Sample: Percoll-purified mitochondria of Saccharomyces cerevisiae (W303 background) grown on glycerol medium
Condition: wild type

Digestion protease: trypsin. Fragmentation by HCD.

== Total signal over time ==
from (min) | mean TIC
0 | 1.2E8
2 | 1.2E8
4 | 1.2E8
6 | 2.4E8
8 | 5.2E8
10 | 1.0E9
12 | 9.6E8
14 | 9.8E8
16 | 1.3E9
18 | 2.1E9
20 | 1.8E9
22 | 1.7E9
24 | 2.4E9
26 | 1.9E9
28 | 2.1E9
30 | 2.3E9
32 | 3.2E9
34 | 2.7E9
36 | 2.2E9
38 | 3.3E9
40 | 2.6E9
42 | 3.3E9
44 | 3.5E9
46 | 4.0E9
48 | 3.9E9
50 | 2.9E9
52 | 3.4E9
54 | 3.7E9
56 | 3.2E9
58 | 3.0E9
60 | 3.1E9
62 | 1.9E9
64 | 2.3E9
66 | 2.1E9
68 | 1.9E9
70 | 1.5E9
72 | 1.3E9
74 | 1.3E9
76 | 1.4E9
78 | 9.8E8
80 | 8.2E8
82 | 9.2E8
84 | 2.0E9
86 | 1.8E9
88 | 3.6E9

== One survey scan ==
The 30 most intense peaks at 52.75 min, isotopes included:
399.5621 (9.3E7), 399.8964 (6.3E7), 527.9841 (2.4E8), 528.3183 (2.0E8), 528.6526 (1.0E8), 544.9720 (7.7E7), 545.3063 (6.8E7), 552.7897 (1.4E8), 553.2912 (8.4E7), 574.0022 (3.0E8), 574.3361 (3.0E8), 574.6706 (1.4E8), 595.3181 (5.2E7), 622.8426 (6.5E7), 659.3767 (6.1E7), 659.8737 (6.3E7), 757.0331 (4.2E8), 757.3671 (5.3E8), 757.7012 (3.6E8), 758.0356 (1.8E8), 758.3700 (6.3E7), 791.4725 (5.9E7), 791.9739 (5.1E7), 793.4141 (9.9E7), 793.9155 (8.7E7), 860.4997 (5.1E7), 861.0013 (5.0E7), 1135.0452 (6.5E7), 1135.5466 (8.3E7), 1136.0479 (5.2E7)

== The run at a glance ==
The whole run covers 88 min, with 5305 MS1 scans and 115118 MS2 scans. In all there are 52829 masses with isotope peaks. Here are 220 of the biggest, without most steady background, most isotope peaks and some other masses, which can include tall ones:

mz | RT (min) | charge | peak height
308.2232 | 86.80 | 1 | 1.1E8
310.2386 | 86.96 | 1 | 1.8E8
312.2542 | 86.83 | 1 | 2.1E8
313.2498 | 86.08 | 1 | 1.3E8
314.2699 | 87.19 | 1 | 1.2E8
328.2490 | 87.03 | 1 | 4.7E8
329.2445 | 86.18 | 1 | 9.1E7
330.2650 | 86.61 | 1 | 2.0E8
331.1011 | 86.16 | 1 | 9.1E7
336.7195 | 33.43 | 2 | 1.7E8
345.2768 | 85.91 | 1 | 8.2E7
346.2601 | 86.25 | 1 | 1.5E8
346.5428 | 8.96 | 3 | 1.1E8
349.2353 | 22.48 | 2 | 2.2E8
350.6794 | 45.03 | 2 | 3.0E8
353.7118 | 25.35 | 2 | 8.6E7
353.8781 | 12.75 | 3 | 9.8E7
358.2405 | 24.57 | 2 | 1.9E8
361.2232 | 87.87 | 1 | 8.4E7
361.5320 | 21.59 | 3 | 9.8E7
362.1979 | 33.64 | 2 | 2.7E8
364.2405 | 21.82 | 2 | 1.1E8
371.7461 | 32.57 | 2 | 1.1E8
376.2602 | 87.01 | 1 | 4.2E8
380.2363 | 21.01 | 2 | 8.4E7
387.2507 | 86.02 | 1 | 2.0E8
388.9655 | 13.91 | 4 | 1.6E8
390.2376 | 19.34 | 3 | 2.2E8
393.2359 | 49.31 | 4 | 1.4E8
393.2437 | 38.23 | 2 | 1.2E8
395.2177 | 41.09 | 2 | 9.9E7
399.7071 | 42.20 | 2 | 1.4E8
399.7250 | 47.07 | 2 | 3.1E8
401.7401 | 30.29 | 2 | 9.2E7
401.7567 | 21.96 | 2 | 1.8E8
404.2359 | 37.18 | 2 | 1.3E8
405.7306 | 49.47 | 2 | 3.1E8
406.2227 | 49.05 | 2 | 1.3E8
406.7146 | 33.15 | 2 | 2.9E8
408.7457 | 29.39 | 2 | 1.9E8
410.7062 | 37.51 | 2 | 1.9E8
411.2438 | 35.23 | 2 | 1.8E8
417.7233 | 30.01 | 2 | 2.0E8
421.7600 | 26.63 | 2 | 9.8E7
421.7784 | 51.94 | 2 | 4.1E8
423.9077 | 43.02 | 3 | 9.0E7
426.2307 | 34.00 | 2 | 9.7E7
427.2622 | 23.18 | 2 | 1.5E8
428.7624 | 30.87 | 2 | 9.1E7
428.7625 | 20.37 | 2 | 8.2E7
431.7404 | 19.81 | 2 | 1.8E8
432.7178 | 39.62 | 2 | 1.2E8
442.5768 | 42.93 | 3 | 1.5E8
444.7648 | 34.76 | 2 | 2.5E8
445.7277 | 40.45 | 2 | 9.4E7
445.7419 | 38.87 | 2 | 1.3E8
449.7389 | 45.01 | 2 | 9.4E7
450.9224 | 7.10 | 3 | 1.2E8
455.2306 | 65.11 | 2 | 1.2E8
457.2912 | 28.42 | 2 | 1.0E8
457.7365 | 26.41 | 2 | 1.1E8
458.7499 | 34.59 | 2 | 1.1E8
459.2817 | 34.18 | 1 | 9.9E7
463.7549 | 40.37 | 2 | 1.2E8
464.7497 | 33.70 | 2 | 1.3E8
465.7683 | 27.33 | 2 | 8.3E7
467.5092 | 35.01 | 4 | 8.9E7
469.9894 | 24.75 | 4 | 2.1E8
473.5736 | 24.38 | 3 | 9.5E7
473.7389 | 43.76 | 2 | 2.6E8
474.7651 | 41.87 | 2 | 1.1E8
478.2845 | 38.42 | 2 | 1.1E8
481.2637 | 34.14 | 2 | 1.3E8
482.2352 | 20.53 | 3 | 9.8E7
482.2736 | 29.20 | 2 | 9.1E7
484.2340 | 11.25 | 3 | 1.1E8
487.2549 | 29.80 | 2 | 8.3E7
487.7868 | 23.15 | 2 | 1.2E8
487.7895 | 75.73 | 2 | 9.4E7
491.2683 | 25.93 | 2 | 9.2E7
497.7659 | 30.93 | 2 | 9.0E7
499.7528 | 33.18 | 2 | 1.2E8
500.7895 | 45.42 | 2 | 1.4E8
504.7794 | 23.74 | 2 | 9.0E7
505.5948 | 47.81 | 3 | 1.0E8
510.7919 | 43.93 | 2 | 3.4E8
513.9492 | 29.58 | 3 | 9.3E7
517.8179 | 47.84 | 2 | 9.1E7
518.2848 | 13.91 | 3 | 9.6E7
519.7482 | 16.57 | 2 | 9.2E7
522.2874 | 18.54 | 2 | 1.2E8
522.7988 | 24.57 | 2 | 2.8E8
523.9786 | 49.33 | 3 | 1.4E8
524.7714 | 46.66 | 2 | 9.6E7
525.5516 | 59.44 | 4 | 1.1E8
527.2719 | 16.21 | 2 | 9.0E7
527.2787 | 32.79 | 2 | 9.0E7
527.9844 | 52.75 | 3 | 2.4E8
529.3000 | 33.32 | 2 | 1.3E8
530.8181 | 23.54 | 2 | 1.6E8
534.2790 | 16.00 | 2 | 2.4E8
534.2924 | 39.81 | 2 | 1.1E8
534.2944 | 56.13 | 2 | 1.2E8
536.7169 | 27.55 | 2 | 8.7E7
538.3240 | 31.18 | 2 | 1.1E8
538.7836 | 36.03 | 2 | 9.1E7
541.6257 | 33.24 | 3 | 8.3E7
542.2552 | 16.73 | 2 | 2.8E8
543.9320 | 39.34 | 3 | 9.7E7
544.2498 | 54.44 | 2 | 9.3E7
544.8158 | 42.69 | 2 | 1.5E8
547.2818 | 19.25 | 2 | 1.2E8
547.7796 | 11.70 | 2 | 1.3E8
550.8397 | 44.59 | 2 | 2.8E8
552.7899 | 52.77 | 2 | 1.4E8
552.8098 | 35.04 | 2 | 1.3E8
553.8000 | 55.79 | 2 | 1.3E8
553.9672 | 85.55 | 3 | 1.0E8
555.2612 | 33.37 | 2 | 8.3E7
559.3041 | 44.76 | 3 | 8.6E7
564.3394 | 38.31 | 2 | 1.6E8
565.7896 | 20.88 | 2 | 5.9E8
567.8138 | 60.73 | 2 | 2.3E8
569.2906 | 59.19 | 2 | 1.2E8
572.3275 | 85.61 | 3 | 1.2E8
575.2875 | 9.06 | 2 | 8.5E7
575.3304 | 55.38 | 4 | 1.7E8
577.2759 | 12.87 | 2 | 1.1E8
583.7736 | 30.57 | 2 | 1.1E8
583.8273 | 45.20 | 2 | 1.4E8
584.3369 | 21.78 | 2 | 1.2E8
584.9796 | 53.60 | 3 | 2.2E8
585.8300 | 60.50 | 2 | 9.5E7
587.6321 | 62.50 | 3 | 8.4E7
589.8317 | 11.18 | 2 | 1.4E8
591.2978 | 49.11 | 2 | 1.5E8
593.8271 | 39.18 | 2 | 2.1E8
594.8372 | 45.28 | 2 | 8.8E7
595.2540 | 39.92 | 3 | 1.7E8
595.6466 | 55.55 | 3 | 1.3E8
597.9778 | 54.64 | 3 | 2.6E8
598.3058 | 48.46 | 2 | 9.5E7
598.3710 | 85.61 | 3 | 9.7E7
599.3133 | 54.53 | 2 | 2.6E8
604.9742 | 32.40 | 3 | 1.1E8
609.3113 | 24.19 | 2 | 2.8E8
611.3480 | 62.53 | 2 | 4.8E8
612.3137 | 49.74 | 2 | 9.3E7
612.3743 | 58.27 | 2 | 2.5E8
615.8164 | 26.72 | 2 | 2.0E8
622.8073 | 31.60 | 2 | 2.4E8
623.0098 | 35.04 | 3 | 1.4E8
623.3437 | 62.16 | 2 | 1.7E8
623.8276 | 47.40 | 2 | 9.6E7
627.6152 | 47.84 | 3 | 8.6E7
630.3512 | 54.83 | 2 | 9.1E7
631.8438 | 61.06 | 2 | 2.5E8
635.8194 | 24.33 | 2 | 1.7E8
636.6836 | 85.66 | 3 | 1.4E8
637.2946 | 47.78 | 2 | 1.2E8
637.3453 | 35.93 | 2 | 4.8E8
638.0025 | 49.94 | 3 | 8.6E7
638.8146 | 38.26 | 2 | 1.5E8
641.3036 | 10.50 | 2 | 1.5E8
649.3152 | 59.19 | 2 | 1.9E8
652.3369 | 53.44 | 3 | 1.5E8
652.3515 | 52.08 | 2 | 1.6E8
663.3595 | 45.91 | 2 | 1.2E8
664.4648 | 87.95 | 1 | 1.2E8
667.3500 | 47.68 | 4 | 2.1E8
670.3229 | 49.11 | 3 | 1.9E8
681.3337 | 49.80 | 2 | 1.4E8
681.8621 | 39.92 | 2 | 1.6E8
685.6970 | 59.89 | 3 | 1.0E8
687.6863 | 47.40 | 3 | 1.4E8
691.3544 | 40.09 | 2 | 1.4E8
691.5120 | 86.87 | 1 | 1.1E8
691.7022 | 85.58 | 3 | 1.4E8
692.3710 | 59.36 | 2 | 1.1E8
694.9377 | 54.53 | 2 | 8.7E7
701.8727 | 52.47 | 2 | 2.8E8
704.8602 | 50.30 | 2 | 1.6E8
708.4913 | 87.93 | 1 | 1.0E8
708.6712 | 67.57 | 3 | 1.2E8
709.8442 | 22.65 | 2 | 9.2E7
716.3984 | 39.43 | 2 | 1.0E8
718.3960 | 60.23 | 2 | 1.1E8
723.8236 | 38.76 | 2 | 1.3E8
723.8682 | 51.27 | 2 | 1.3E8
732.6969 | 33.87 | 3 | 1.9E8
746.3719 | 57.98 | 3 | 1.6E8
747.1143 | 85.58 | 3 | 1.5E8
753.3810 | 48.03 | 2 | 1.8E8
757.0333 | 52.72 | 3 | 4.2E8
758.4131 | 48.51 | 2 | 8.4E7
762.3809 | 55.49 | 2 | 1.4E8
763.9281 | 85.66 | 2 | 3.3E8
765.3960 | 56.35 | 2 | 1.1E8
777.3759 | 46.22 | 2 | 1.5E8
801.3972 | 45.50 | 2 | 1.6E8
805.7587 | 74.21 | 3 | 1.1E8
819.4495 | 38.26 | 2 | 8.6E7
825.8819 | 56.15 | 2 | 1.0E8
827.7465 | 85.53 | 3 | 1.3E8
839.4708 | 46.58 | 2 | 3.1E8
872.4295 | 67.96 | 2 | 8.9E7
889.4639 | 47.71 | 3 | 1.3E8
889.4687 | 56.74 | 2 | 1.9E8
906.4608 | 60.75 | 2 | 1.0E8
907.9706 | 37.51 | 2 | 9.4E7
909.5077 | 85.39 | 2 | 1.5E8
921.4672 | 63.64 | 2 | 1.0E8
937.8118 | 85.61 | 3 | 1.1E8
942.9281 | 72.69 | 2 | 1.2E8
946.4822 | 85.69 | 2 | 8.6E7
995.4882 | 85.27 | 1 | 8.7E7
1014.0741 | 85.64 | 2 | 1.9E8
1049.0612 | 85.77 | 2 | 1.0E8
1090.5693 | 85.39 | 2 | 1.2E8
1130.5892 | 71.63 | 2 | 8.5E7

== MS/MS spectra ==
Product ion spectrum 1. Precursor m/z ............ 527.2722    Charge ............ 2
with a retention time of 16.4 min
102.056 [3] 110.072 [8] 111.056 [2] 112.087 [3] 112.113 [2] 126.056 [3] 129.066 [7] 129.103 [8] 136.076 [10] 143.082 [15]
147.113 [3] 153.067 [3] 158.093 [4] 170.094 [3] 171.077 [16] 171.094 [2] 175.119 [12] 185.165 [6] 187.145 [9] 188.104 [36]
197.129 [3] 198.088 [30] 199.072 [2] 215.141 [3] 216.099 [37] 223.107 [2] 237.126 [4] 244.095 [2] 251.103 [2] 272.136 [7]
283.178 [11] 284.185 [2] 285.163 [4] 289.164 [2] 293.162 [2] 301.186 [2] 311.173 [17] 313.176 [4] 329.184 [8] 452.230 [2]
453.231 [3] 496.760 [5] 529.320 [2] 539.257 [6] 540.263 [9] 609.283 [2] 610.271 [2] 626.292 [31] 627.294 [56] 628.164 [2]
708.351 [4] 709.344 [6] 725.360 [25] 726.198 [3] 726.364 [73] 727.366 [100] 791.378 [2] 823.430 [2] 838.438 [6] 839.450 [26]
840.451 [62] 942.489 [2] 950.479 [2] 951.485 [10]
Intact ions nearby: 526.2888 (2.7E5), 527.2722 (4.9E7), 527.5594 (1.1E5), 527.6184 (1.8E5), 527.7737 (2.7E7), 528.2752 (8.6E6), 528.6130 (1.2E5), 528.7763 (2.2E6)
Rank 1: NTIVSSYNR (near certain, 99%)
Protein: Aconitate hydratase, mitochondrial (ACO1, P19414)
Annotation: immonium R-NH3 at 112.09, immonium Y at 136.08, y1-NH3 at 158.09, y1 at 175.12, a2 at 188.10, b2-H2O at 198.09, b2-NH3 at 199.07, b2 at 216.10, y2-NH3 at 272.14, y2 at 289.16, a3 at 301.19, b3-H2O at 311.17, b3 at 329.18, y3 at 452.23, y4 at 539.26, y5 at 626.29, y6 at 725.36, y7 at 838.44

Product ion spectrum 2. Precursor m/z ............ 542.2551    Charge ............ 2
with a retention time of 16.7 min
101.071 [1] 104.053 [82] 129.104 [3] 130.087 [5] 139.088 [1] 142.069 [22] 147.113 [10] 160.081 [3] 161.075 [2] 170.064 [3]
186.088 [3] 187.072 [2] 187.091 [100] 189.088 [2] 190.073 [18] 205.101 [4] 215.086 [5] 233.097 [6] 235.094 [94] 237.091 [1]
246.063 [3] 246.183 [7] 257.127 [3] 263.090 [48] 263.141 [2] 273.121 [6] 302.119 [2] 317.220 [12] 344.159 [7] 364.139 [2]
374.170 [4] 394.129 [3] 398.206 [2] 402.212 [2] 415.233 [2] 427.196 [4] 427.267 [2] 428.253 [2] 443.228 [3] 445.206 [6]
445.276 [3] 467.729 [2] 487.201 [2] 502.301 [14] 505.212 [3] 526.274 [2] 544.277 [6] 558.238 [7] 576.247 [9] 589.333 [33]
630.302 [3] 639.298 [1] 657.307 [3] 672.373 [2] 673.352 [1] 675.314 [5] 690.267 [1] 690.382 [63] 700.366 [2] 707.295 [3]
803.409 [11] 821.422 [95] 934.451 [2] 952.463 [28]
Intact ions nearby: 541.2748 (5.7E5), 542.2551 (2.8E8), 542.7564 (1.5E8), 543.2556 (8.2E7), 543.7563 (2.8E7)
Rank 1: MMMTSGQAVK (near certain, 99%)
Protein: ADP,ATP carrier protein 2 (PET9, P18239) (or a close relative)
Annotation: immonium Q at 101.07, immonium M at 104.05, y1-H2O at 129.10, y1-NH3 at 130.09, y1 at 147.11, int. GQ at 186.09, int. TS at 189.09, int. MT-CO at 205.10, int. MT-H2O at 215.09, int. MT at 233.10, a2 at 235.09, y2 at 246.18, int. GQA at 257.13, b2 at 263.09, int. SGQ at 273.12, y3 at 317.22, int. SGQA at 344.16, int. MMT at 364.14, int. TSGQ at 374.17, b3 at 394.13, y8-H2O^2 at 402.21, y4-H2O at 427.27, y4-NH3 at 428.25, y4 at 445.28, y9-H2O^2 at 467.73, y5 at 502.30, y6 at 589.33, y7-H2O at 672.37, y7-NH3 at 673.35, y7 at 690.38, y8-H2O at 803.41, y8 at 821.42, y9-H2O at 934.45, y9 at 952.46

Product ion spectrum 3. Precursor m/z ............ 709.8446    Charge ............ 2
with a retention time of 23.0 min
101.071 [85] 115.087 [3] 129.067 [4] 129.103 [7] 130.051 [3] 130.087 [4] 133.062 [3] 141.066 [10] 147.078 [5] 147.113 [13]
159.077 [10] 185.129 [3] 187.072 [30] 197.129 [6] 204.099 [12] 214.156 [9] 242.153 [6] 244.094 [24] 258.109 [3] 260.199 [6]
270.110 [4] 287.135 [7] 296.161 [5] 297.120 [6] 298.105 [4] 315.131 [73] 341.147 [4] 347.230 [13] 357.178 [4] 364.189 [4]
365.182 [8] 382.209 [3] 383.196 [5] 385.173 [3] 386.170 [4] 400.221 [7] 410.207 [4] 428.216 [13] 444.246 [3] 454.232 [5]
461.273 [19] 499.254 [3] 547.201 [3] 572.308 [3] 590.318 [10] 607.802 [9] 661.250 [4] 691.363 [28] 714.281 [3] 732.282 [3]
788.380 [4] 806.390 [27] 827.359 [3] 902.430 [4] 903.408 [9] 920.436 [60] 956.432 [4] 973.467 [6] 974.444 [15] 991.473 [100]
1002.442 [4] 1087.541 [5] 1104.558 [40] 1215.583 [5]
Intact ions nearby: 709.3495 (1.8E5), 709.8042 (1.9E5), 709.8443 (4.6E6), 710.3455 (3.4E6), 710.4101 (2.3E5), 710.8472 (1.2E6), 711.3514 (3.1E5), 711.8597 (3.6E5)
Rank 1: ADQLANDTENSLK (likely, 80%); else ADQLANDTENSIK (long shot, 15%)
Protein: Import motor subunit, mitochondrial (SSC1, P0CS90) (or a close relative)
Annotation, assuming the first: immonium Q at 101.07, y1-H2O at 129.10, y1-NH3 at 130.09, y1 at 147.11, a2 at 159.08, int. LA at 185.13, b2 at 187.07, int. QL-CO at 214.16, int. QL at 242.15, int. DQ at 244.09, y2 at 260.20, a3 at 287.14, b3-H2O at 297.12, b3-NH3 at 298.11, b3 at 315.13, y3 at 347.23, int. DQL at 357.18, a4 at 400.22, b4-H2O at 410.21, b4 at 428.22, y4-NH3 at 444.25, y4 at 461.27, b5 at 499.25, y5-H2O at 572.31, y5 at 590.32, y11-H2O^2 at 607.80, y6 at 691.36, y7-H2O at 788.38, y7 at 806.39, y8-H2O at 902.43, y8-NH3 at 903.41, y8 at 920.44, y9-H2O at 973.47, y9-NH3 at 974.44, y9 at 991.47, y10-NH3 at 1087.54, y10 at 1104.56, y11-NH3 at 1215.58

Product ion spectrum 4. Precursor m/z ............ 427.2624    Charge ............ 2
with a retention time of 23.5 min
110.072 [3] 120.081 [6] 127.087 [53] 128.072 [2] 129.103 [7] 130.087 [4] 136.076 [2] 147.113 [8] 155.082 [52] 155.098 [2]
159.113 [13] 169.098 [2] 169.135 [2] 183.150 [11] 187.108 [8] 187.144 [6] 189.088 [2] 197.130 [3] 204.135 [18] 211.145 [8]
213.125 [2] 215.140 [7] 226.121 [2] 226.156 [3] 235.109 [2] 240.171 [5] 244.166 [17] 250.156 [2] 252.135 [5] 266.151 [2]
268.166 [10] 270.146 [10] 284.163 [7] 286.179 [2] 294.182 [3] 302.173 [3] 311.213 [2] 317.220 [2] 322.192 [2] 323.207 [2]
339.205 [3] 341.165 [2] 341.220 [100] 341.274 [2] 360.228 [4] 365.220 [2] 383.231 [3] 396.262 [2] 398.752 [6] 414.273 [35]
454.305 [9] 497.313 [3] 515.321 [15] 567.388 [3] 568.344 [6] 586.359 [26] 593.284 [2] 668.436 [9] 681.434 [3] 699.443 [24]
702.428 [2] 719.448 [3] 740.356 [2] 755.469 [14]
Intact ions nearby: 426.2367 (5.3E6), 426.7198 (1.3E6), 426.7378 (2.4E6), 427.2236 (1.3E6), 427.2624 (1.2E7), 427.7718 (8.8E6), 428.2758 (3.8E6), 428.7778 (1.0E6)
Rank 1: GPLATPIGK (near certain, 99%)
Protein: Isocitrate dehydrogenase [NAD] subunit 2, mitochondrial (IDH2, P28241)
Annotation: a2 at 127.09, y1-H2O at 129.10, y1-NH3 at 130.09, y1 at 147.11, b2 at 155.08, int. PL-CO at 183.15, y2-NH3 at 187.11, y2 at 204.14, int. PL at 211.15, a3 at 240.17, b3-H2O at 250.16, int. ATP-H2O at 252.14, b3 at 268.17, int. ATP at 270.15, int. LAT at 286.18, y3 at 317.22, b4 at 339.21, y7-H2O^2 at 341.22, int. PLAT at 383.23, y4-H2O at 396.26, y8^2 at 398.75, y4 at 414.27, y5-H2O at 497.31, y5 at 515.32, y6-H2O at 568.34, y6 at 586.36, y7-H2O at 681.43, y7 at 699.44

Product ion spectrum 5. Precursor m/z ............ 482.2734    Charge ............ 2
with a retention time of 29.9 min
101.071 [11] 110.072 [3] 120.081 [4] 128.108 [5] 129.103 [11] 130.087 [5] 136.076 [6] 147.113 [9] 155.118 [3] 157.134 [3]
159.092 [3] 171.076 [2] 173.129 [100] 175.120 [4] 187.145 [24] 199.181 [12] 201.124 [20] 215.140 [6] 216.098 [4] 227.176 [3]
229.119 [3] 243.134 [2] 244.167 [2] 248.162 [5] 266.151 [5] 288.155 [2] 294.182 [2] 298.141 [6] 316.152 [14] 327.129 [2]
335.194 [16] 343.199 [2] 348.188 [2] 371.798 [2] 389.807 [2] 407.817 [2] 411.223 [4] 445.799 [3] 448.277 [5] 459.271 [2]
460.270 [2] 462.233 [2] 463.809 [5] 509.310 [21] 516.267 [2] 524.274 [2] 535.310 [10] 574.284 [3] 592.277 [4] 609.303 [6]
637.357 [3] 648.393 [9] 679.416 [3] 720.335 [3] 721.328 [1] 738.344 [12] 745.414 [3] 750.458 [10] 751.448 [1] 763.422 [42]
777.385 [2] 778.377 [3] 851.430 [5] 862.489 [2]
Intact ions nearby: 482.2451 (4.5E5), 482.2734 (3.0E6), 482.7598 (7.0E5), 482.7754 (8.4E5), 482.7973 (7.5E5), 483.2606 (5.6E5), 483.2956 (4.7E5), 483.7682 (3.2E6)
Rank 1: TVDLSISTK (near certain, 99%)
Protein: ATP synthase subunit 5, mitochondrial (ATP5, P09457)
Annotation: y1-H2O at 129.10, y1-NH3 at 130.09, y1 at 147.11, a2 at 173.13, b2 at 201.12, int. DL at 229.12, y2 at 248.16, a3 at 288.16, b3-H2O at 298.14, b3 at 316.15, y3 at 335.19, b4-H2O at 411.22, y4 at 448.28, b5 at 516.27, y5 at 535.31, y6 at 648.39, y7-H2O at 745.41, y7 at 763.42, y8 at 862.49

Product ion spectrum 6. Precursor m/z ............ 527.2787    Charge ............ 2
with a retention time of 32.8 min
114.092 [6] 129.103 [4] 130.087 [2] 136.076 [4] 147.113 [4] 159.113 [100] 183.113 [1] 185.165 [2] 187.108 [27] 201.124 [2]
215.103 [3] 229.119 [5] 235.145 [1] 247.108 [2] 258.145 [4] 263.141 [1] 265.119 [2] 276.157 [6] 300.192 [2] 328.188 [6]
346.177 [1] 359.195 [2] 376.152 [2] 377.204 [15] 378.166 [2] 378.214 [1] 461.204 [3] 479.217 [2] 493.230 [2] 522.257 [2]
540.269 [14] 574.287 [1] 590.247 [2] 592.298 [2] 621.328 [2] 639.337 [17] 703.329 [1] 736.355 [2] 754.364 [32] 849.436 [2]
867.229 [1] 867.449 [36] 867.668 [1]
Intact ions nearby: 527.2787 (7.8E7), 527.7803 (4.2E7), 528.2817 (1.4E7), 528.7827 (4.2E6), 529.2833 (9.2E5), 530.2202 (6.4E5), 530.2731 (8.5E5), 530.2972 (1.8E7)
Rank 1: SVIDVYTEK (near certain, 99%)
Protein: 2-oxoglutarate dehydrogenase, mitochondrial (KGD1, P20967)
Annotation: y1-H2O at 129.10, y1-NH3 at 130.09, immonium Y at 136.08, y1 at 147.11, a2 at 159.11, b2 at 187.11, int. ID-CO at 201.12, int. DV at 215.10, int. ID at 229.12, int. VY-CO at 235.15, int. YT-H2O at 247.11, y2-H2O at 258.15, int. VY at 263.14, int. YT at 265.12, y2 at 276.16, b3 at 300.19, int. VID at 328.19, y3-H2O at 359.20, y3 at 377.20, int. DVY at 378.17, int. DVYT at 479.22, int. VYTE at 493.23, y4-H2O at 522.26, y4 at 540.27, y5-H2O at 621.33, y5 at 639.34, y6-H2O at 736.36, y6 at 754.36, y7-H2O at 849.44, y7 at 867.45

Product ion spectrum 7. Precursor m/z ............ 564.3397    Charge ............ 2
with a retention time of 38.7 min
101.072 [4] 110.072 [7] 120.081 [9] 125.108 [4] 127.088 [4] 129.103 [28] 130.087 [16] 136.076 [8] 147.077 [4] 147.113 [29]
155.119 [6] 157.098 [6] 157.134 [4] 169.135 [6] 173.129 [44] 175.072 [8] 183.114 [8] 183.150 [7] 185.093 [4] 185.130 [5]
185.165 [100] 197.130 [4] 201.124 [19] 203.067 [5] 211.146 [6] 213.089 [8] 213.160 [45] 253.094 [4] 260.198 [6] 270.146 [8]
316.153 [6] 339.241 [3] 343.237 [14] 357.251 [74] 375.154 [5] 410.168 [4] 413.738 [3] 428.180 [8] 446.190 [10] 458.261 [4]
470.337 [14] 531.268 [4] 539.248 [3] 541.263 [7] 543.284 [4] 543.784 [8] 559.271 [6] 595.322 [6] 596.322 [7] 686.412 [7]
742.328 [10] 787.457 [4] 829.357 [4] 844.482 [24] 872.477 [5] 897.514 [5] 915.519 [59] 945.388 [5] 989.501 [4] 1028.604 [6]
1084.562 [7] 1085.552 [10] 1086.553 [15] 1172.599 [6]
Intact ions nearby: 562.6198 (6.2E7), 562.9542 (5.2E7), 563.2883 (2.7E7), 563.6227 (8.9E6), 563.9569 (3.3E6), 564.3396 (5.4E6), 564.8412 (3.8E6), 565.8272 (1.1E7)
Rank 1: VLAGTTDIPLK (near certain, 99%)
Protein: Glycerol-3-phosphate dehydrogenase, mitochondrial (GUT2, P32191)
Annotation: y1-H2O at 129.10, y1-NH3 at 130.09, y1 at 147.11, int. LA-CO at 157.13, int. IP-CO at 183.15, int. LA at 185.13, a2 at 185.17, int. IP at 211.15, b2 at 213.16, y2 at 260.20, y3-H2O at 339.24, y3 at 357.25, int. GTTD at 375.15, y8-H2O^2 at 413.74, y9^2 at 458.26, y4 at 470.34, y6 at 686.41, y7 at 787.46, y8 at 844.48, y9-H2O at 897.51, y9 at 915.52, y10 at 1028.60

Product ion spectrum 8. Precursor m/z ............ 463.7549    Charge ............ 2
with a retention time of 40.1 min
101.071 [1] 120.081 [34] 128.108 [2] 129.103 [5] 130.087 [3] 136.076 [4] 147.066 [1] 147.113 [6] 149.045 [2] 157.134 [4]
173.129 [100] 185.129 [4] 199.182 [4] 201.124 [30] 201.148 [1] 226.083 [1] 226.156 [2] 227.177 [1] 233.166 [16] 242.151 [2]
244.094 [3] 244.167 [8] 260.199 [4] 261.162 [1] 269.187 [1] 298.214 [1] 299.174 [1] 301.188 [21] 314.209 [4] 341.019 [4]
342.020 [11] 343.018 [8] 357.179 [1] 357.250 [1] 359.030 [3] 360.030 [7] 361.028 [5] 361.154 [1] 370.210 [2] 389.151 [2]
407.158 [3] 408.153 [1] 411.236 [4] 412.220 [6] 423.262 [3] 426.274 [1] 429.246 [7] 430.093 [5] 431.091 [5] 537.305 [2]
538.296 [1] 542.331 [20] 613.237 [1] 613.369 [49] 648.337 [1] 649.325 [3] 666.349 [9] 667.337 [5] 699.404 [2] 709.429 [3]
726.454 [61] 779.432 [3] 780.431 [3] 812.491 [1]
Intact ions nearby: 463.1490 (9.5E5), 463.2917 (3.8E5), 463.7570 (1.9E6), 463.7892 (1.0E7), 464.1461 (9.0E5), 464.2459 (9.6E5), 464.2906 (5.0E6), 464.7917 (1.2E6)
Rank 1: FIENYLK (near certain, 99%)
Protein: ATP synthase subunit K, mitochondrial (ATP19, P81451)
Annotation: immonium F at 120.08, y1-H2O at 129.10, y1-NH3 at 130.09, immonium Y at 136.08, y1 at 147.11, a2 at 233.17, y2 at 260.20, b2 at 261.16, y3 at 423.26, y4 at 537.31, y5-H2O at 648.34, y5-NH3 at 649.33, y5 at 666.35, y6 at 779.43, y6 M+1 at 780.43

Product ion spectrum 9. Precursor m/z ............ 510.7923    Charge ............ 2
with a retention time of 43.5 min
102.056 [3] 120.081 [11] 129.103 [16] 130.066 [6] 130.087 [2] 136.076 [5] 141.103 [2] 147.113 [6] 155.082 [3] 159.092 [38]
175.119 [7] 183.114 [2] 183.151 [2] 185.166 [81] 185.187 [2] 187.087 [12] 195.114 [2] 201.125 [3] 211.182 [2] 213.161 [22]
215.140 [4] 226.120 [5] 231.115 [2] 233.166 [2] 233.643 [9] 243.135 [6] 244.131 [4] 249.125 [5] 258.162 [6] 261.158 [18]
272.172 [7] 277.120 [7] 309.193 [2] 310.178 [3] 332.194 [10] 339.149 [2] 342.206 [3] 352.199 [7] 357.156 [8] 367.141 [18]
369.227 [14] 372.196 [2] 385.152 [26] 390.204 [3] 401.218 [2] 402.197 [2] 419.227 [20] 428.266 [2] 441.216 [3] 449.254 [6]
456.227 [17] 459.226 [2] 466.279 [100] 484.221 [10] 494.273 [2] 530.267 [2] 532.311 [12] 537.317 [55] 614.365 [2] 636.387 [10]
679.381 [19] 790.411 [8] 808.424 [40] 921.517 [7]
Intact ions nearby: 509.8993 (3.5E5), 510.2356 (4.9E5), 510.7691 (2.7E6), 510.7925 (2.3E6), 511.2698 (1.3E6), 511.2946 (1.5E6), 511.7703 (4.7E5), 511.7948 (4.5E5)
Rank 1: VIEFLSANK (near certain, 99%)
Protein: Heat shock protein 60, mitochondrial (HSP60, P19882)
Annotation: immonium E at 102.06, immonium F at 120.08, y1-H2O at 129.10, y1-NH3 at 130.09, y1 at 147.11, a2 at 185.17, b2 at 213.16, y2-NH3 at 244.13, y2 at 261.16, y3 at 332.19, b3 at 342.21, int. IEF-H2O at 372.20, int. IEF at 390.20, y4-H2O at 401.22, y4-NH3 at 402.20, y4 at 419.23, y5 at 532.31, y6 at 679.38, y7-H2O at 790.41, y7 at 808.42, y8 at 921.52

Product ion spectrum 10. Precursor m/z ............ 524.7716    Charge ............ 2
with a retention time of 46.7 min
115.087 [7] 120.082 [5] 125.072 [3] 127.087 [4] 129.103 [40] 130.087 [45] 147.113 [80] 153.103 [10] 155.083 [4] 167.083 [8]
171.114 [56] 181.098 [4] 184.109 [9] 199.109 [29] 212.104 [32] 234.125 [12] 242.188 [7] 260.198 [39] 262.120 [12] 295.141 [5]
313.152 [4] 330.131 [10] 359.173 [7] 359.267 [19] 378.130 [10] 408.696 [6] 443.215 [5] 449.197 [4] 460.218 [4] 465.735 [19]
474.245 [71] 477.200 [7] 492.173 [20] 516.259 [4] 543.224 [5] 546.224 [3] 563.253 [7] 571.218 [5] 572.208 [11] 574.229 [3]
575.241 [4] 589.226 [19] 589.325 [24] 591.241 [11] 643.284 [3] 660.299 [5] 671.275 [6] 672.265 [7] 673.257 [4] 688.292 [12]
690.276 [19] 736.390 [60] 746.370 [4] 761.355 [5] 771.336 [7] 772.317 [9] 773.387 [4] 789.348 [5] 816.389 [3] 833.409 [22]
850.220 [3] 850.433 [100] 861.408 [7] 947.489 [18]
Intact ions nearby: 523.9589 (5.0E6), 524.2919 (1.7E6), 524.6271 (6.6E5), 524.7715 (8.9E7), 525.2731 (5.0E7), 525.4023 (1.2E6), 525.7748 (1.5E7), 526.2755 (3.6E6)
Rank 1: TPNFDDVLK (near certain, 99%)
Protein: Cytochrome b-c1 complex subunit Rieske, mitochondrial (RIP1, P08067)
Annotation: immonium F at 120.08, y1-H2O at 129.10, y1-NH3 at 130.09, y1 at 147.11, a2 at 171.11, b2-H2O at 181.10, int. PN-CO at 184.11, b2 at 199.11, int. PN at 212.10, int. NF-CO at 234.13, y2-H2O at 242.19, y2 at 260.20, int. NF at 262.12, b3-H2O at 295.14, b3 at 313.15, int. DDV at 330.13, int. PNF at 359.17, y3 at 359.27, int. FDD at 378.13, int. DDVL at 443.22, b4 at 460.22, y8-NH3^2 at 465.74, y8^2 at 474.25, int. FDDV at 477.20, int. NFDD at 492.17, p-NH3^2 at 516.26, int. PNFDD at 589.23, y5 at 589.33, b6-H2O at 672.27, int. PNFDDV at 688.29, b6 at 690.28, y6 at 736.39, b7-H2O at 771.34, b7-NH3 at 772.32, b7 at 789.35, y7-NH3 at 833.41, y7 at 850.43, y8 at 947.49

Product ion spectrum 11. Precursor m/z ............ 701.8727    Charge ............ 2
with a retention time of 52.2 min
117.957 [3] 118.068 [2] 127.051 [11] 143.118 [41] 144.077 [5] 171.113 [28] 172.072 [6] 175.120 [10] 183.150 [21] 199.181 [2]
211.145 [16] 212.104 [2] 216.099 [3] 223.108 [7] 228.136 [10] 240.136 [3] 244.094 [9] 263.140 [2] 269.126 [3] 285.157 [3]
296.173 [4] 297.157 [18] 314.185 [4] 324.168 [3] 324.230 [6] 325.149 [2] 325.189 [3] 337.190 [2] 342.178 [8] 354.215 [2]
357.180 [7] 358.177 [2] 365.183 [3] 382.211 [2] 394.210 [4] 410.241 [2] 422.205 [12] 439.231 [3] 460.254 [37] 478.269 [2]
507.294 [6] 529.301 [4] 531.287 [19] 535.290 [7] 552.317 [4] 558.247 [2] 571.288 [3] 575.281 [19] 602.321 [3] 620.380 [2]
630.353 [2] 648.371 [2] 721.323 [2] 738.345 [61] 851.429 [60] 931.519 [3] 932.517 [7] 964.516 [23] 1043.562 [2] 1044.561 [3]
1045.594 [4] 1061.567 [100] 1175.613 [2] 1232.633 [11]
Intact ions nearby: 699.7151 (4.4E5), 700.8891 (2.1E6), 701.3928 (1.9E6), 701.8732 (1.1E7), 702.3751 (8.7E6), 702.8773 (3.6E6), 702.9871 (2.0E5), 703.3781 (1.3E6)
Rank 1: GLGNPLLYDGVER (near certain, 99%)
Protein: Cytochrome b-c1 complex subunit 2, mitochondrial (QCR2, P07257)
Annotation: a2 at 143.12, int. GN-CO at 144.08, b2 at 171.11, int. GN at 172.07, y1 at 175.12, int. PL-CO at 183.15, int. PL at 211.15, int. NP at 212.10, b3 at 228.14, int. GNP at 269.13, int. LGN at 285.16, a4 at 314.19, b4-H2O at 324.17, int. PLL at 324.23, b4-NH3 at 325.15, int. NPL at 325.19, b4 at 342.18, int. LGNP at 382.21, b5-NH3 at 422.21, b5 at 439.23, y4 at 460.25, y9^2 at 531.29, b6-NH3 at 535.29, b6 at 552.32, y5 at 575.28, int. PLLYD at 602.32, b7-NH3 at 648.37, y6-NH3 at 721.32, y6 at 738.35, y7 at 851.43, y8 at 964.52, y9-H2O at 1043.56, y9 at 1061.57, y10 at 1175.61, y11 at 1232.63

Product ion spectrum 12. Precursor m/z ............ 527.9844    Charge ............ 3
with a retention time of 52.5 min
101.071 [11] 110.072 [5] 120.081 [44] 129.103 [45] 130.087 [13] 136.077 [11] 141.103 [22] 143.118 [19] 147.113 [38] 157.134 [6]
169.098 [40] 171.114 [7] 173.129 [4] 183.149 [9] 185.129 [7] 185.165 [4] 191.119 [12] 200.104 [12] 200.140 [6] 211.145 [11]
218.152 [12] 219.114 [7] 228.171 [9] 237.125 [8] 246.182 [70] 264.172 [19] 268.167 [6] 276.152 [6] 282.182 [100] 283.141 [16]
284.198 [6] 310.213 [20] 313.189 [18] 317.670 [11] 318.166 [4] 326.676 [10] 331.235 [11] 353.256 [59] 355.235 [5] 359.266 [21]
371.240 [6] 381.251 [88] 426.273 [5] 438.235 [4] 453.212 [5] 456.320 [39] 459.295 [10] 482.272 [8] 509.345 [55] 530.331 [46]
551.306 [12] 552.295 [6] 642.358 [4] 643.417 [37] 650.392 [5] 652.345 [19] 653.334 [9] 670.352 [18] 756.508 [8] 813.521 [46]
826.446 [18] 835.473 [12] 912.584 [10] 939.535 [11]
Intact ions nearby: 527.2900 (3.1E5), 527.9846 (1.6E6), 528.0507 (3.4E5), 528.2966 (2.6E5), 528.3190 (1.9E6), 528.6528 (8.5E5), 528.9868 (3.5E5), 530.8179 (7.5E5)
Rank 1: KAPGQSTVGLLAQLAK (near certain, 99%)
Protein: Mitochondrial phosphate carrier protein (MIR1, P23641)
Annotation: immonium Q at 101.07, y1-H2O at 129.10, y1-NH3 at 130.09, y1 at 147.11, b4-NH3^2 at 169.10, b2 at 200.14, y2 at 218.15, b6-H2O^2 at 276.15, int. PGQ at 283.14, int. GLL at 284.20, int. LAQ at 313.19, b7-H2O^2 at 326.68, y3 at 331.24, int. GLLA at 355.24, int. LLAQ at 426.27, y4 at 459.30, b5 at 482.27, y5 at 530.33, a7 at 642.36, y6 at 643.42, b7-H2O at 652.35, b7-NH3 at 653.33, b7 at 670.35, y7 at 756.51, y8 at 813.52, b9 at 826.45, y9 at 912.58, b10 at 939.54

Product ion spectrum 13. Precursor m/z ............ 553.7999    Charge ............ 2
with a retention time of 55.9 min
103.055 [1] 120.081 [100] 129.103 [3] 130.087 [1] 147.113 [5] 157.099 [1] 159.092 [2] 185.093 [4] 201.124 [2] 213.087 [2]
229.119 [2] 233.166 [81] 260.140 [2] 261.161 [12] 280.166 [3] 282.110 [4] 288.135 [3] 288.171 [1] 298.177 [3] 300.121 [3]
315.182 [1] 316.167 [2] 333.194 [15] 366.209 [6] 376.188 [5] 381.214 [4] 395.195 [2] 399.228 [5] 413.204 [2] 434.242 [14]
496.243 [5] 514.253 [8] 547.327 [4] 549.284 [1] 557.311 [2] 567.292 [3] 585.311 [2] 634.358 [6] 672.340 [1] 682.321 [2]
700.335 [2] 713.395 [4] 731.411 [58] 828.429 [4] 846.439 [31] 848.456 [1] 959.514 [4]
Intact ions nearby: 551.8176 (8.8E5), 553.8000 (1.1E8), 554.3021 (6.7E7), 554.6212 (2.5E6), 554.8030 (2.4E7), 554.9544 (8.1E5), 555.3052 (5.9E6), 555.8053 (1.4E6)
Rank 1: FIDPSLTWK (near certain, 99%)
Protein: L-lactate dehydrogenase (cytochrome) (CYB2, P00175)
Annotation: immonium F at 120.08, y1-H2O at 129.10, y1-NH3 at 130.09, y1 at 147.11, int. PS-CO at 157.10, immonium W at 159.09, int. PS at 185.09, int. SL at 201.12, int. DP at 213.09, int. ID at 229.12, a2 at 233.17, int. TW-CO at 260.14, b2 at 261.16, int. PSL-H2O at 280.17, int. DPS-H2O at 282.11, int. TW at 288.14, int. PSL at 298.18, int. DPS at 300.12, y2-H2O at 315.18, y2-NH3 at 316.17, y2 at 333.19, y6^2 at 366.21, b3 at 376.19, int. PSLT at 399.23, int. IDPS at 413.20, y3 at 434.24, y4 at 547.33, y5 at 634.36, y6-H2O at 713.40, y6 at 731.41, y7-H2O at 828.43, y7 at 846.44, y8 at 959.51

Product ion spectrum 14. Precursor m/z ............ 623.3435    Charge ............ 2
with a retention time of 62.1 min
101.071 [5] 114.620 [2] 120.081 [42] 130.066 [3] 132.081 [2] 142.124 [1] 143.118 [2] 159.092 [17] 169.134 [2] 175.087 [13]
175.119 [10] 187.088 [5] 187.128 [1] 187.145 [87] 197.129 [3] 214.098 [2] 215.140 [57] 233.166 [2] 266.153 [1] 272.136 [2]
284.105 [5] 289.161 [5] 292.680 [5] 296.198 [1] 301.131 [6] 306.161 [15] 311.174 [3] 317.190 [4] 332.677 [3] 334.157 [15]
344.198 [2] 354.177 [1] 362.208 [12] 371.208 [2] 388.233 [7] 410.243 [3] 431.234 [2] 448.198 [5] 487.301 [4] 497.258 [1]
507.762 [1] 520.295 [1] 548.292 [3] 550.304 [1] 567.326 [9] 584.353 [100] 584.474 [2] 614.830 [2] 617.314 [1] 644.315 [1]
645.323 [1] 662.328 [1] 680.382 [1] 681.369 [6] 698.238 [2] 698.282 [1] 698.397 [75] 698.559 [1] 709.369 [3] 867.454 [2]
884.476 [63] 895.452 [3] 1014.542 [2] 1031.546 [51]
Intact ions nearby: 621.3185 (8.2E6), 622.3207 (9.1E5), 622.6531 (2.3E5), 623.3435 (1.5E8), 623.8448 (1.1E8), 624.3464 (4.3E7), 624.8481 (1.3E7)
Rank 1: TLFWNPVVNR (near certain, 99%)
Protein: Cytochrome c oxidase subunit 13, mitochondrial (COX13, P32799)
Annotation: immonium F at 120.08, immonium W at 159.09, y1 at 175.12, a2 at 187.15, b2-H2O at 197.13, b2 at 215.14, y2-NH3 at 272.14, y2 at 289.16, y5^2 at 292.68, int. PVV at 296.20, int. WN at 301.13, int. FW-CO at 306.16, int. NPV at 311.17, int. FW at 334.16, b3-H2O at 344.20, b3 at 362.21, y3-NH3 at 371.21, y3 at 388.23, int. NPVV at 410.24, int. FWN at 448.20, y4 at 487.30, y8-NH3^2 at 507.76, a4 at 520.30, b4 at 548.29, y5-NH3 at 567.33, y5 at 584.35, p-NH3^2 at 614.83, b5-H2O at 644.32, b5 at 662.33, y6-NH3 at 681.37, y6 at 698.40, y7-NH3 at 867.45, y7 at 884.48, y8 at 1031.55

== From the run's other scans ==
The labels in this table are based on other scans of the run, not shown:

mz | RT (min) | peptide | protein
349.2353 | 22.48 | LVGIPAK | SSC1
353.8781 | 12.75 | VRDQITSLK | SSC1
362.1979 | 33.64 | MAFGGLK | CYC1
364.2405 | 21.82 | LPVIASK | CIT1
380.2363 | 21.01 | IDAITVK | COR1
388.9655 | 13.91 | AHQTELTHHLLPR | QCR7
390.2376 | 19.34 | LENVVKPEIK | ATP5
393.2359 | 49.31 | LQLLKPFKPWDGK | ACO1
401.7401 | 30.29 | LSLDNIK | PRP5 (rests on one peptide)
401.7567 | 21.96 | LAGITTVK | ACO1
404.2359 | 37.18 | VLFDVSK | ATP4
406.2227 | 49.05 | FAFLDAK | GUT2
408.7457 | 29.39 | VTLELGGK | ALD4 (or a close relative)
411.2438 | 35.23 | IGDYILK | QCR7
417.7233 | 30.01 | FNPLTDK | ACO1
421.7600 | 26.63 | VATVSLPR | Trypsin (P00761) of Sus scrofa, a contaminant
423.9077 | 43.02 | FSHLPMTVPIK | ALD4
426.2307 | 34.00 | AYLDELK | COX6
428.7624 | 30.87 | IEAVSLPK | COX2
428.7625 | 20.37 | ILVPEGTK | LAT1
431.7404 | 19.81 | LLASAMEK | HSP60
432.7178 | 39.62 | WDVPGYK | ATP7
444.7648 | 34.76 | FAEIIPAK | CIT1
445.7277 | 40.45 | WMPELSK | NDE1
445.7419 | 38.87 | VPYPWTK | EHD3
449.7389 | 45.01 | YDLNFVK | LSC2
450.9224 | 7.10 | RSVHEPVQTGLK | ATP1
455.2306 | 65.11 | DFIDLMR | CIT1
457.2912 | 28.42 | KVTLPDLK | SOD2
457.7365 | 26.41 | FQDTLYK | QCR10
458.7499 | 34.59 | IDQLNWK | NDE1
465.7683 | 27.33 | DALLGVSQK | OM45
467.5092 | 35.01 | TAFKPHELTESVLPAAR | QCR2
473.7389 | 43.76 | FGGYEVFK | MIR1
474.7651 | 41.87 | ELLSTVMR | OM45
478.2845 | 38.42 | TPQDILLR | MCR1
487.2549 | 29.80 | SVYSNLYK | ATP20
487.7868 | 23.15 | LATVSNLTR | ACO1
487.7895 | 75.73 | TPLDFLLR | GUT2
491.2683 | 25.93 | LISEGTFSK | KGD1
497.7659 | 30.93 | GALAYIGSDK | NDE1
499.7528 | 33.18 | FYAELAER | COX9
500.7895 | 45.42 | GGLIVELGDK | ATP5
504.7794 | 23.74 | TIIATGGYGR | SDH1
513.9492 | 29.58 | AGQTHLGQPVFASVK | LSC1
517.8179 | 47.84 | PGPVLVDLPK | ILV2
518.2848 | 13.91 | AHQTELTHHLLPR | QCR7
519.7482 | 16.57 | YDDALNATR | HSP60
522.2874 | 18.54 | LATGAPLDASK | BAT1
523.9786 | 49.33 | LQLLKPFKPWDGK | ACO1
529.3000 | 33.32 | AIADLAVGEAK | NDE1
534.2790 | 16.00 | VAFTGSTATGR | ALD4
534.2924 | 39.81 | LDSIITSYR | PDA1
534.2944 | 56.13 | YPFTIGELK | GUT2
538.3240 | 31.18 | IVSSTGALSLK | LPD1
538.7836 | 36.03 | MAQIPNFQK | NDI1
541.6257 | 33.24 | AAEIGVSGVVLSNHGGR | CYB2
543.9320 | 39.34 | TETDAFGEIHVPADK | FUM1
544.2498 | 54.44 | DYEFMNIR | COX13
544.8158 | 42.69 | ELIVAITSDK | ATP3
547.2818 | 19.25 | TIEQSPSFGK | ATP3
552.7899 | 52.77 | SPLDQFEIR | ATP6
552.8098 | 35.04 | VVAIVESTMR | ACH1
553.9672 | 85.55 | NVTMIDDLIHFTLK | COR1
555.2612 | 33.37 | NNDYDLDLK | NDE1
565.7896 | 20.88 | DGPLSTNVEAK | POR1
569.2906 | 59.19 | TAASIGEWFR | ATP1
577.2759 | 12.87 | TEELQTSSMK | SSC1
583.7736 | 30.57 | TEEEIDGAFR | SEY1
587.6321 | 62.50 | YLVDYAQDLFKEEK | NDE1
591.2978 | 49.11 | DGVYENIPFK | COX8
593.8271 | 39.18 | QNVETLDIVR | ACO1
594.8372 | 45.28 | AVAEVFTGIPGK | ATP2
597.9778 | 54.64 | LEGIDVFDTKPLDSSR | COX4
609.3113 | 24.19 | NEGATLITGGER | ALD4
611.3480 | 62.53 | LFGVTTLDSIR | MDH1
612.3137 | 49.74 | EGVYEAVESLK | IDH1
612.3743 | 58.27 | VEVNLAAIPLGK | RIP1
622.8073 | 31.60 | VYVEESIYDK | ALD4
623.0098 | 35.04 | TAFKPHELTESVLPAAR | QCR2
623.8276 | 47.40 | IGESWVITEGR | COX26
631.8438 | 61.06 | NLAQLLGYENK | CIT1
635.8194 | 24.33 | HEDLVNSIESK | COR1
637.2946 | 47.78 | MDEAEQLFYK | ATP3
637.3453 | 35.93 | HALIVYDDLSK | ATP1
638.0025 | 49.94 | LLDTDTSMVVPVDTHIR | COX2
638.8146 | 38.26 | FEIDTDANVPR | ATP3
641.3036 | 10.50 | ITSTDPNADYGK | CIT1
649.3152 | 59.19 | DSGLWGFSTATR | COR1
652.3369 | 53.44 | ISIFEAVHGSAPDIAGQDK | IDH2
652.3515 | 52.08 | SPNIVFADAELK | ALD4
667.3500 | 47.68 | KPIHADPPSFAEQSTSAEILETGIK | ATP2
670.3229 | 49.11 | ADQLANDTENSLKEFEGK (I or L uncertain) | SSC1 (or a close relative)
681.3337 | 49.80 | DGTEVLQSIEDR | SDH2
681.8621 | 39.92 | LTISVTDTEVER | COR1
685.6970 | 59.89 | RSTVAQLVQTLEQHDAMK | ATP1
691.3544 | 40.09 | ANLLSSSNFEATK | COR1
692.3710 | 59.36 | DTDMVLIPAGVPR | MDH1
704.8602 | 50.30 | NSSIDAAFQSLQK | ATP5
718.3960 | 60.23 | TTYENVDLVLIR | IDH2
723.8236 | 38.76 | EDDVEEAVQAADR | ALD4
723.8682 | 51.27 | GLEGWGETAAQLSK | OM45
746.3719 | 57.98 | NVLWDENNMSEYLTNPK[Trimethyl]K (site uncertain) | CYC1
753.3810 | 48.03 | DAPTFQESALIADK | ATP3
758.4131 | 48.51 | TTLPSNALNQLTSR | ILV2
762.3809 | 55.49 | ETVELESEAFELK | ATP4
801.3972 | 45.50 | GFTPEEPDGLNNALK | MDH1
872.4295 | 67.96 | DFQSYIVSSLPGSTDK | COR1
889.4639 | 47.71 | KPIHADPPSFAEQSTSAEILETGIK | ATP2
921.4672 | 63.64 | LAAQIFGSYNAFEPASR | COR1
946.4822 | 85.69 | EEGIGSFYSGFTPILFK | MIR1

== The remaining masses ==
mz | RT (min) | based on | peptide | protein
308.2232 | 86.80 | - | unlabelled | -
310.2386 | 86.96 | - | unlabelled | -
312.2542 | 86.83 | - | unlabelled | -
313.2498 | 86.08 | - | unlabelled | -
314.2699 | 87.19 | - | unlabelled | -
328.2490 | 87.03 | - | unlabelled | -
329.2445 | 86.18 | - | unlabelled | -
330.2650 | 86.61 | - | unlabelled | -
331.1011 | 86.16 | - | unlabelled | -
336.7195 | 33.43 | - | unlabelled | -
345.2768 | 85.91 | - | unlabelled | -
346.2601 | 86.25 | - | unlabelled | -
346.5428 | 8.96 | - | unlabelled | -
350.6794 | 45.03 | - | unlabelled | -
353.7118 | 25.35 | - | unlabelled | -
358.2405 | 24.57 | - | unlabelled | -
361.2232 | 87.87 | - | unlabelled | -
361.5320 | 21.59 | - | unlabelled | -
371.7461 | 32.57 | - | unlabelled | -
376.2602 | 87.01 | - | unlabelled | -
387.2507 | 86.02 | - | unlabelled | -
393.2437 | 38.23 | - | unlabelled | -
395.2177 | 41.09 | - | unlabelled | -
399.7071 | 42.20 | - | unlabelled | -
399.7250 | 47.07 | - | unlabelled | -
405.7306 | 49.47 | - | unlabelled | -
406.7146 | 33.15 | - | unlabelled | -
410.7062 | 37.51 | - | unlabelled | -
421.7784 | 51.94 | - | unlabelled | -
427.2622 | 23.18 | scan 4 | GPLATPIGK | IDH2
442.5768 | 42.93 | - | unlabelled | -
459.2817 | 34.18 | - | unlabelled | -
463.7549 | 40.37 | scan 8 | FIENYLK | ATP19
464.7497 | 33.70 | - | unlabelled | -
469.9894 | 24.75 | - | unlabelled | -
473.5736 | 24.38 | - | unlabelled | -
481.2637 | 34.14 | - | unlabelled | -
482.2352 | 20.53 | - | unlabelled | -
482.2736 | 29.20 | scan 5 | TVDLSISTK | ATP5
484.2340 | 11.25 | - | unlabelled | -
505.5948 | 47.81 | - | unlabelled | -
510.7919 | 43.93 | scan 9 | VIEFLSANK | HSP60
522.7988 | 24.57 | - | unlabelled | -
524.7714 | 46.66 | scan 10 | TPNFDDVLK | RIP1
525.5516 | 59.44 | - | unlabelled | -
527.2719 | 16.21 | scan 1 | NTIVSSYNR | ACO1
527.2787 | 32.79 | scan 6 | SVIDVYTEK | KGD1
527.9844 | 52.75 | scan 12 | KAPGQSTVGLLAQLAK | MIR1
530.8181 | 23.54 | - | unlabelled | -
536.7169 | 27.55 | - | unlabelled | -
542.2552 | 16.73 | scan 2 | MMMTSGQAVK | PET9 (or a close relative)
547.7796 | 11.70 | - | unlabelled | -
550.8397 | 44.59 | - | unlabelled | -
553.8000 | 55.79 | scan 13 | FIDPSLTWK | CYB2
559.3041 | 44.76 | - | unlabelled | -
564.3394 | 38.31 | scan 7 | VLAGTTDIPLK | GUT2
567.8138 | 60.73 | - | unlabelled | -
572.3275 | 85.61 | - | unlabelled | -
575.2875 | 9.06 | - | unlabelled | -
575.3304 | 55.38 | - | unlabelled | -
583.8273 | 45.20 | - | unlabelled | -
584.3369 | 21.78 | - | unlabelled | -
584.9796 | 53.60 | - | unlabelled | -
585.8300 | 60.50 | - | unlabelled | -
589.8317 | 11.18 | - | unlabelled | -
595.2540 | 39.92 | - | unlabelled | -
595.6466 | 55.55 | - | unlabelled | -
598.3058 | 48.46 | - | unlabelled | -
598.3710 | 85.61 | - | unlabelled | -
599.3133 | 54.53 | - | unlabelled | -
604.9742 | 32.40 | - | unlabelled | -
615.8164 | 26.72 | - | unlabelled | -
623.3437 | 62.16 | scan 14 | TLFWNPVVNR | COX13
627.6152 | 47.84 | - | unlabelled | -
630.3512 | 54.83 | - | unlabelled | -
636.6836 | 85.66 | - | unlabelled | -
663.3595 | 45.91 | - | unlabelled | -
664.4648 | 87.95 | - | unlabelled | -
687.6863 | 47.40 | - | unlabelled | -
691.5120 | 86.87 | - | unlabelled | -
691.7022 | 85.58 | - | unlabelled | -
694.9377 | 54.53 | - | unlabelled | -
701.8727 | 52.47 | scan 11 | GLGNPLLYDGVER | QCR2
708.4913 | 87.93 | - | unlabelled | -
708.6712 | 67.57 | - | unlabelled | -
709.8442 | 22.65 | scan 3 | ADQLANDTENSLK (I or L uncertain) | SSC1 (or a close relative)
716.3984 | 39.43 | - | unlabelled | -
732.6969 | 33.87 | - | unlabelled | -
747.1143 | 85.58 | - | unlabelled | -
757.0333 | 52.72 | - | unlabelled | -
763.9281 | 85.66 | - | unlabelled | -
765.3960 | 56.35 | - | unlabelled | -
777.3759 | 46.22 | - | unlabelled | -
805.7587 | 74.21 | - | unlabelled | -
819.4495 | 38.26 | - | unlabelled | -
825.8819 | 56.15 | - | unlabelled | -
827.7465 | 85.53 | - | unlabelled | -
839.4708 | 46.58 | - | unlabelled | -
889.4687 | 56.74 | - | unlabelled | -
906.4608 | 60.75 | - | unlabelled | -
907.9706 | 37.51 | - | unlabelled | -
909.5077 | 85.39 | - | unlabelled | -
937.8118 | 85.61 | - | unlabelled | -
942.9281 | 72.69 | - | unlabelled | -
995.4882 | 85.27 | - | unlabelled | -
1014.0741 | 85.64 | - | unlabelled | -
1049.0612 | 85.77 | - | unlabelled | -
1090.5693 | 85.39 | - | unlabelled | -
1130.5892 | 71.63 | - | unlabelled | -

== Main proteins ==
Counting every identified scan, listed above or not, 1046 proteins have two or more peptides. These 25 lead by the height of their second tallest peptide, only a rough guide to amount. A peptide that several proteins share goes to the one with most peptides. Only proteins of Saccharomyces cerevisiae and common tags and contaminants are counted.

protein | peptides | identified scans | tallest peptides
Non-selective voltage-gated ion channel 1 (POR1, P04840) | 53 | 608 | 1.2E9 1.0E9 9.1E8
ADP,ATP carrier protein 2 (PET9, P18239) | 31 | 334 | 8.9E8 7.7E8 6.9E8
ATP synthase subunit beta, mitochondrial (ATP2, P00830) | 66 | 694 | 9.3E8 7.0E8 6.7E8
ATP synthase subunit alpha, mitochondrial (ATP1, P07251) | 67 | 514 | 7.0E8 6.9E8 6.7E8
Potassium-activated aldehyde dehydrogenase, mitochondrial (ALD4, P46367) | 61 | 298 | 5.7E8 5.1E8 3.2E8
Ketol-acid reductoisomerase, mitochondrial (ILV5, P06168) | 51 | 331 | 5.4E8 4.6E8 3.3E8
Heat shock protein 60, mitochondrial (HSP60, P19882) | 52 | 381 | 4.8E8 4.3E8 4.1E8
Import motor subunit, mitochondrial (SSC1, P0CS90) | 63 | 481 | 4.6E8 4.1E8 3.8E8
Malate dehydrogenase, mitochondrial (MDH1, P17505) | 43 | 247 | 4.8E8 3.2E8 3.0E8
Aconitate hydratase, mitochondrial (ACO1, P19414) | 72 | 345 | 3.4E8 3.0E8 2.8E8
Citrate synthase, mitochondrial (CIT1, P00890) | 49 | 320 | 3.3E8 3.0E8 2.9E8
Mitochondrial phosphate carrier protein (MIR1, P23641) | 36 | 141 | 3.9E8 2.8E8 2.6E8
Cytochrome b-c1 complex subunit 2, mitochondrial (QCR2, P07257) | 43 | 218 | 2.8E8 2.7E8 2.7E8
Cytochrome c isoform 1 (CYC1, P00044) | 13 | 91 | 4.6E8 2.7E8 1.8E8
10 kDa heat shock protein, mitochondrial (HSP10, P38910) | 10 | 53 | 2.9E8 2.5E8 2.5E8
Superoxide dismutase [Mn], mitochondrial (SOD2, P00447) | 18 | 101 | 2.5E8 2.4E8 2.2E8
Cytochrome c oxidase subunit 4, mitochondrial (COX4, P04037) | 18 | 65 | 2.6E8 2.3E8 6.5E7
ATP synthase subunit 5, mitochondrial (ATP5, P09457) | 20 | 110 | 3.3E8 2.2E8 1.6E8
Cytochrome b-c1 complex subunit 1, mitochondrial (COR1, P07256) | 51 | 233 | 2.1E8 2.0E8 1.9E8
Isocitrate dehydrogenase [NAD] subunit 1, mitochondrial (IDH1, P28834) | 31 | 134 | 1.9E8 1.9E8 1.8E8
Acetyl-CoA hydrolase (ACH1, P32316) | 45 | 264 | 1.8E8 1.7E8 1.3E8
Cytochrome b-c1 complex subunit Rieske, mitochondrial (RIP1, P08067) | 25 | 95 | 2.5E8 1.7E8 9.7E7
Cytochrome b-c1 complex subunit 7, mitochondrial (QCR7, P00128) | 13 | 76 | 1.8E8 1.7E8 1.6E8
Succinate--CoA ligase [ADP-forming] subunit alpha, mitochondrial (LSC1, P53598) | 26 | 102 | 1.6E8 1.5E8 1.1E8
ATP synthase subunit gamma, mitochondrial (ATP3, P38077) | 21 | 99 | 1.8E8 1.5E8 1.5E8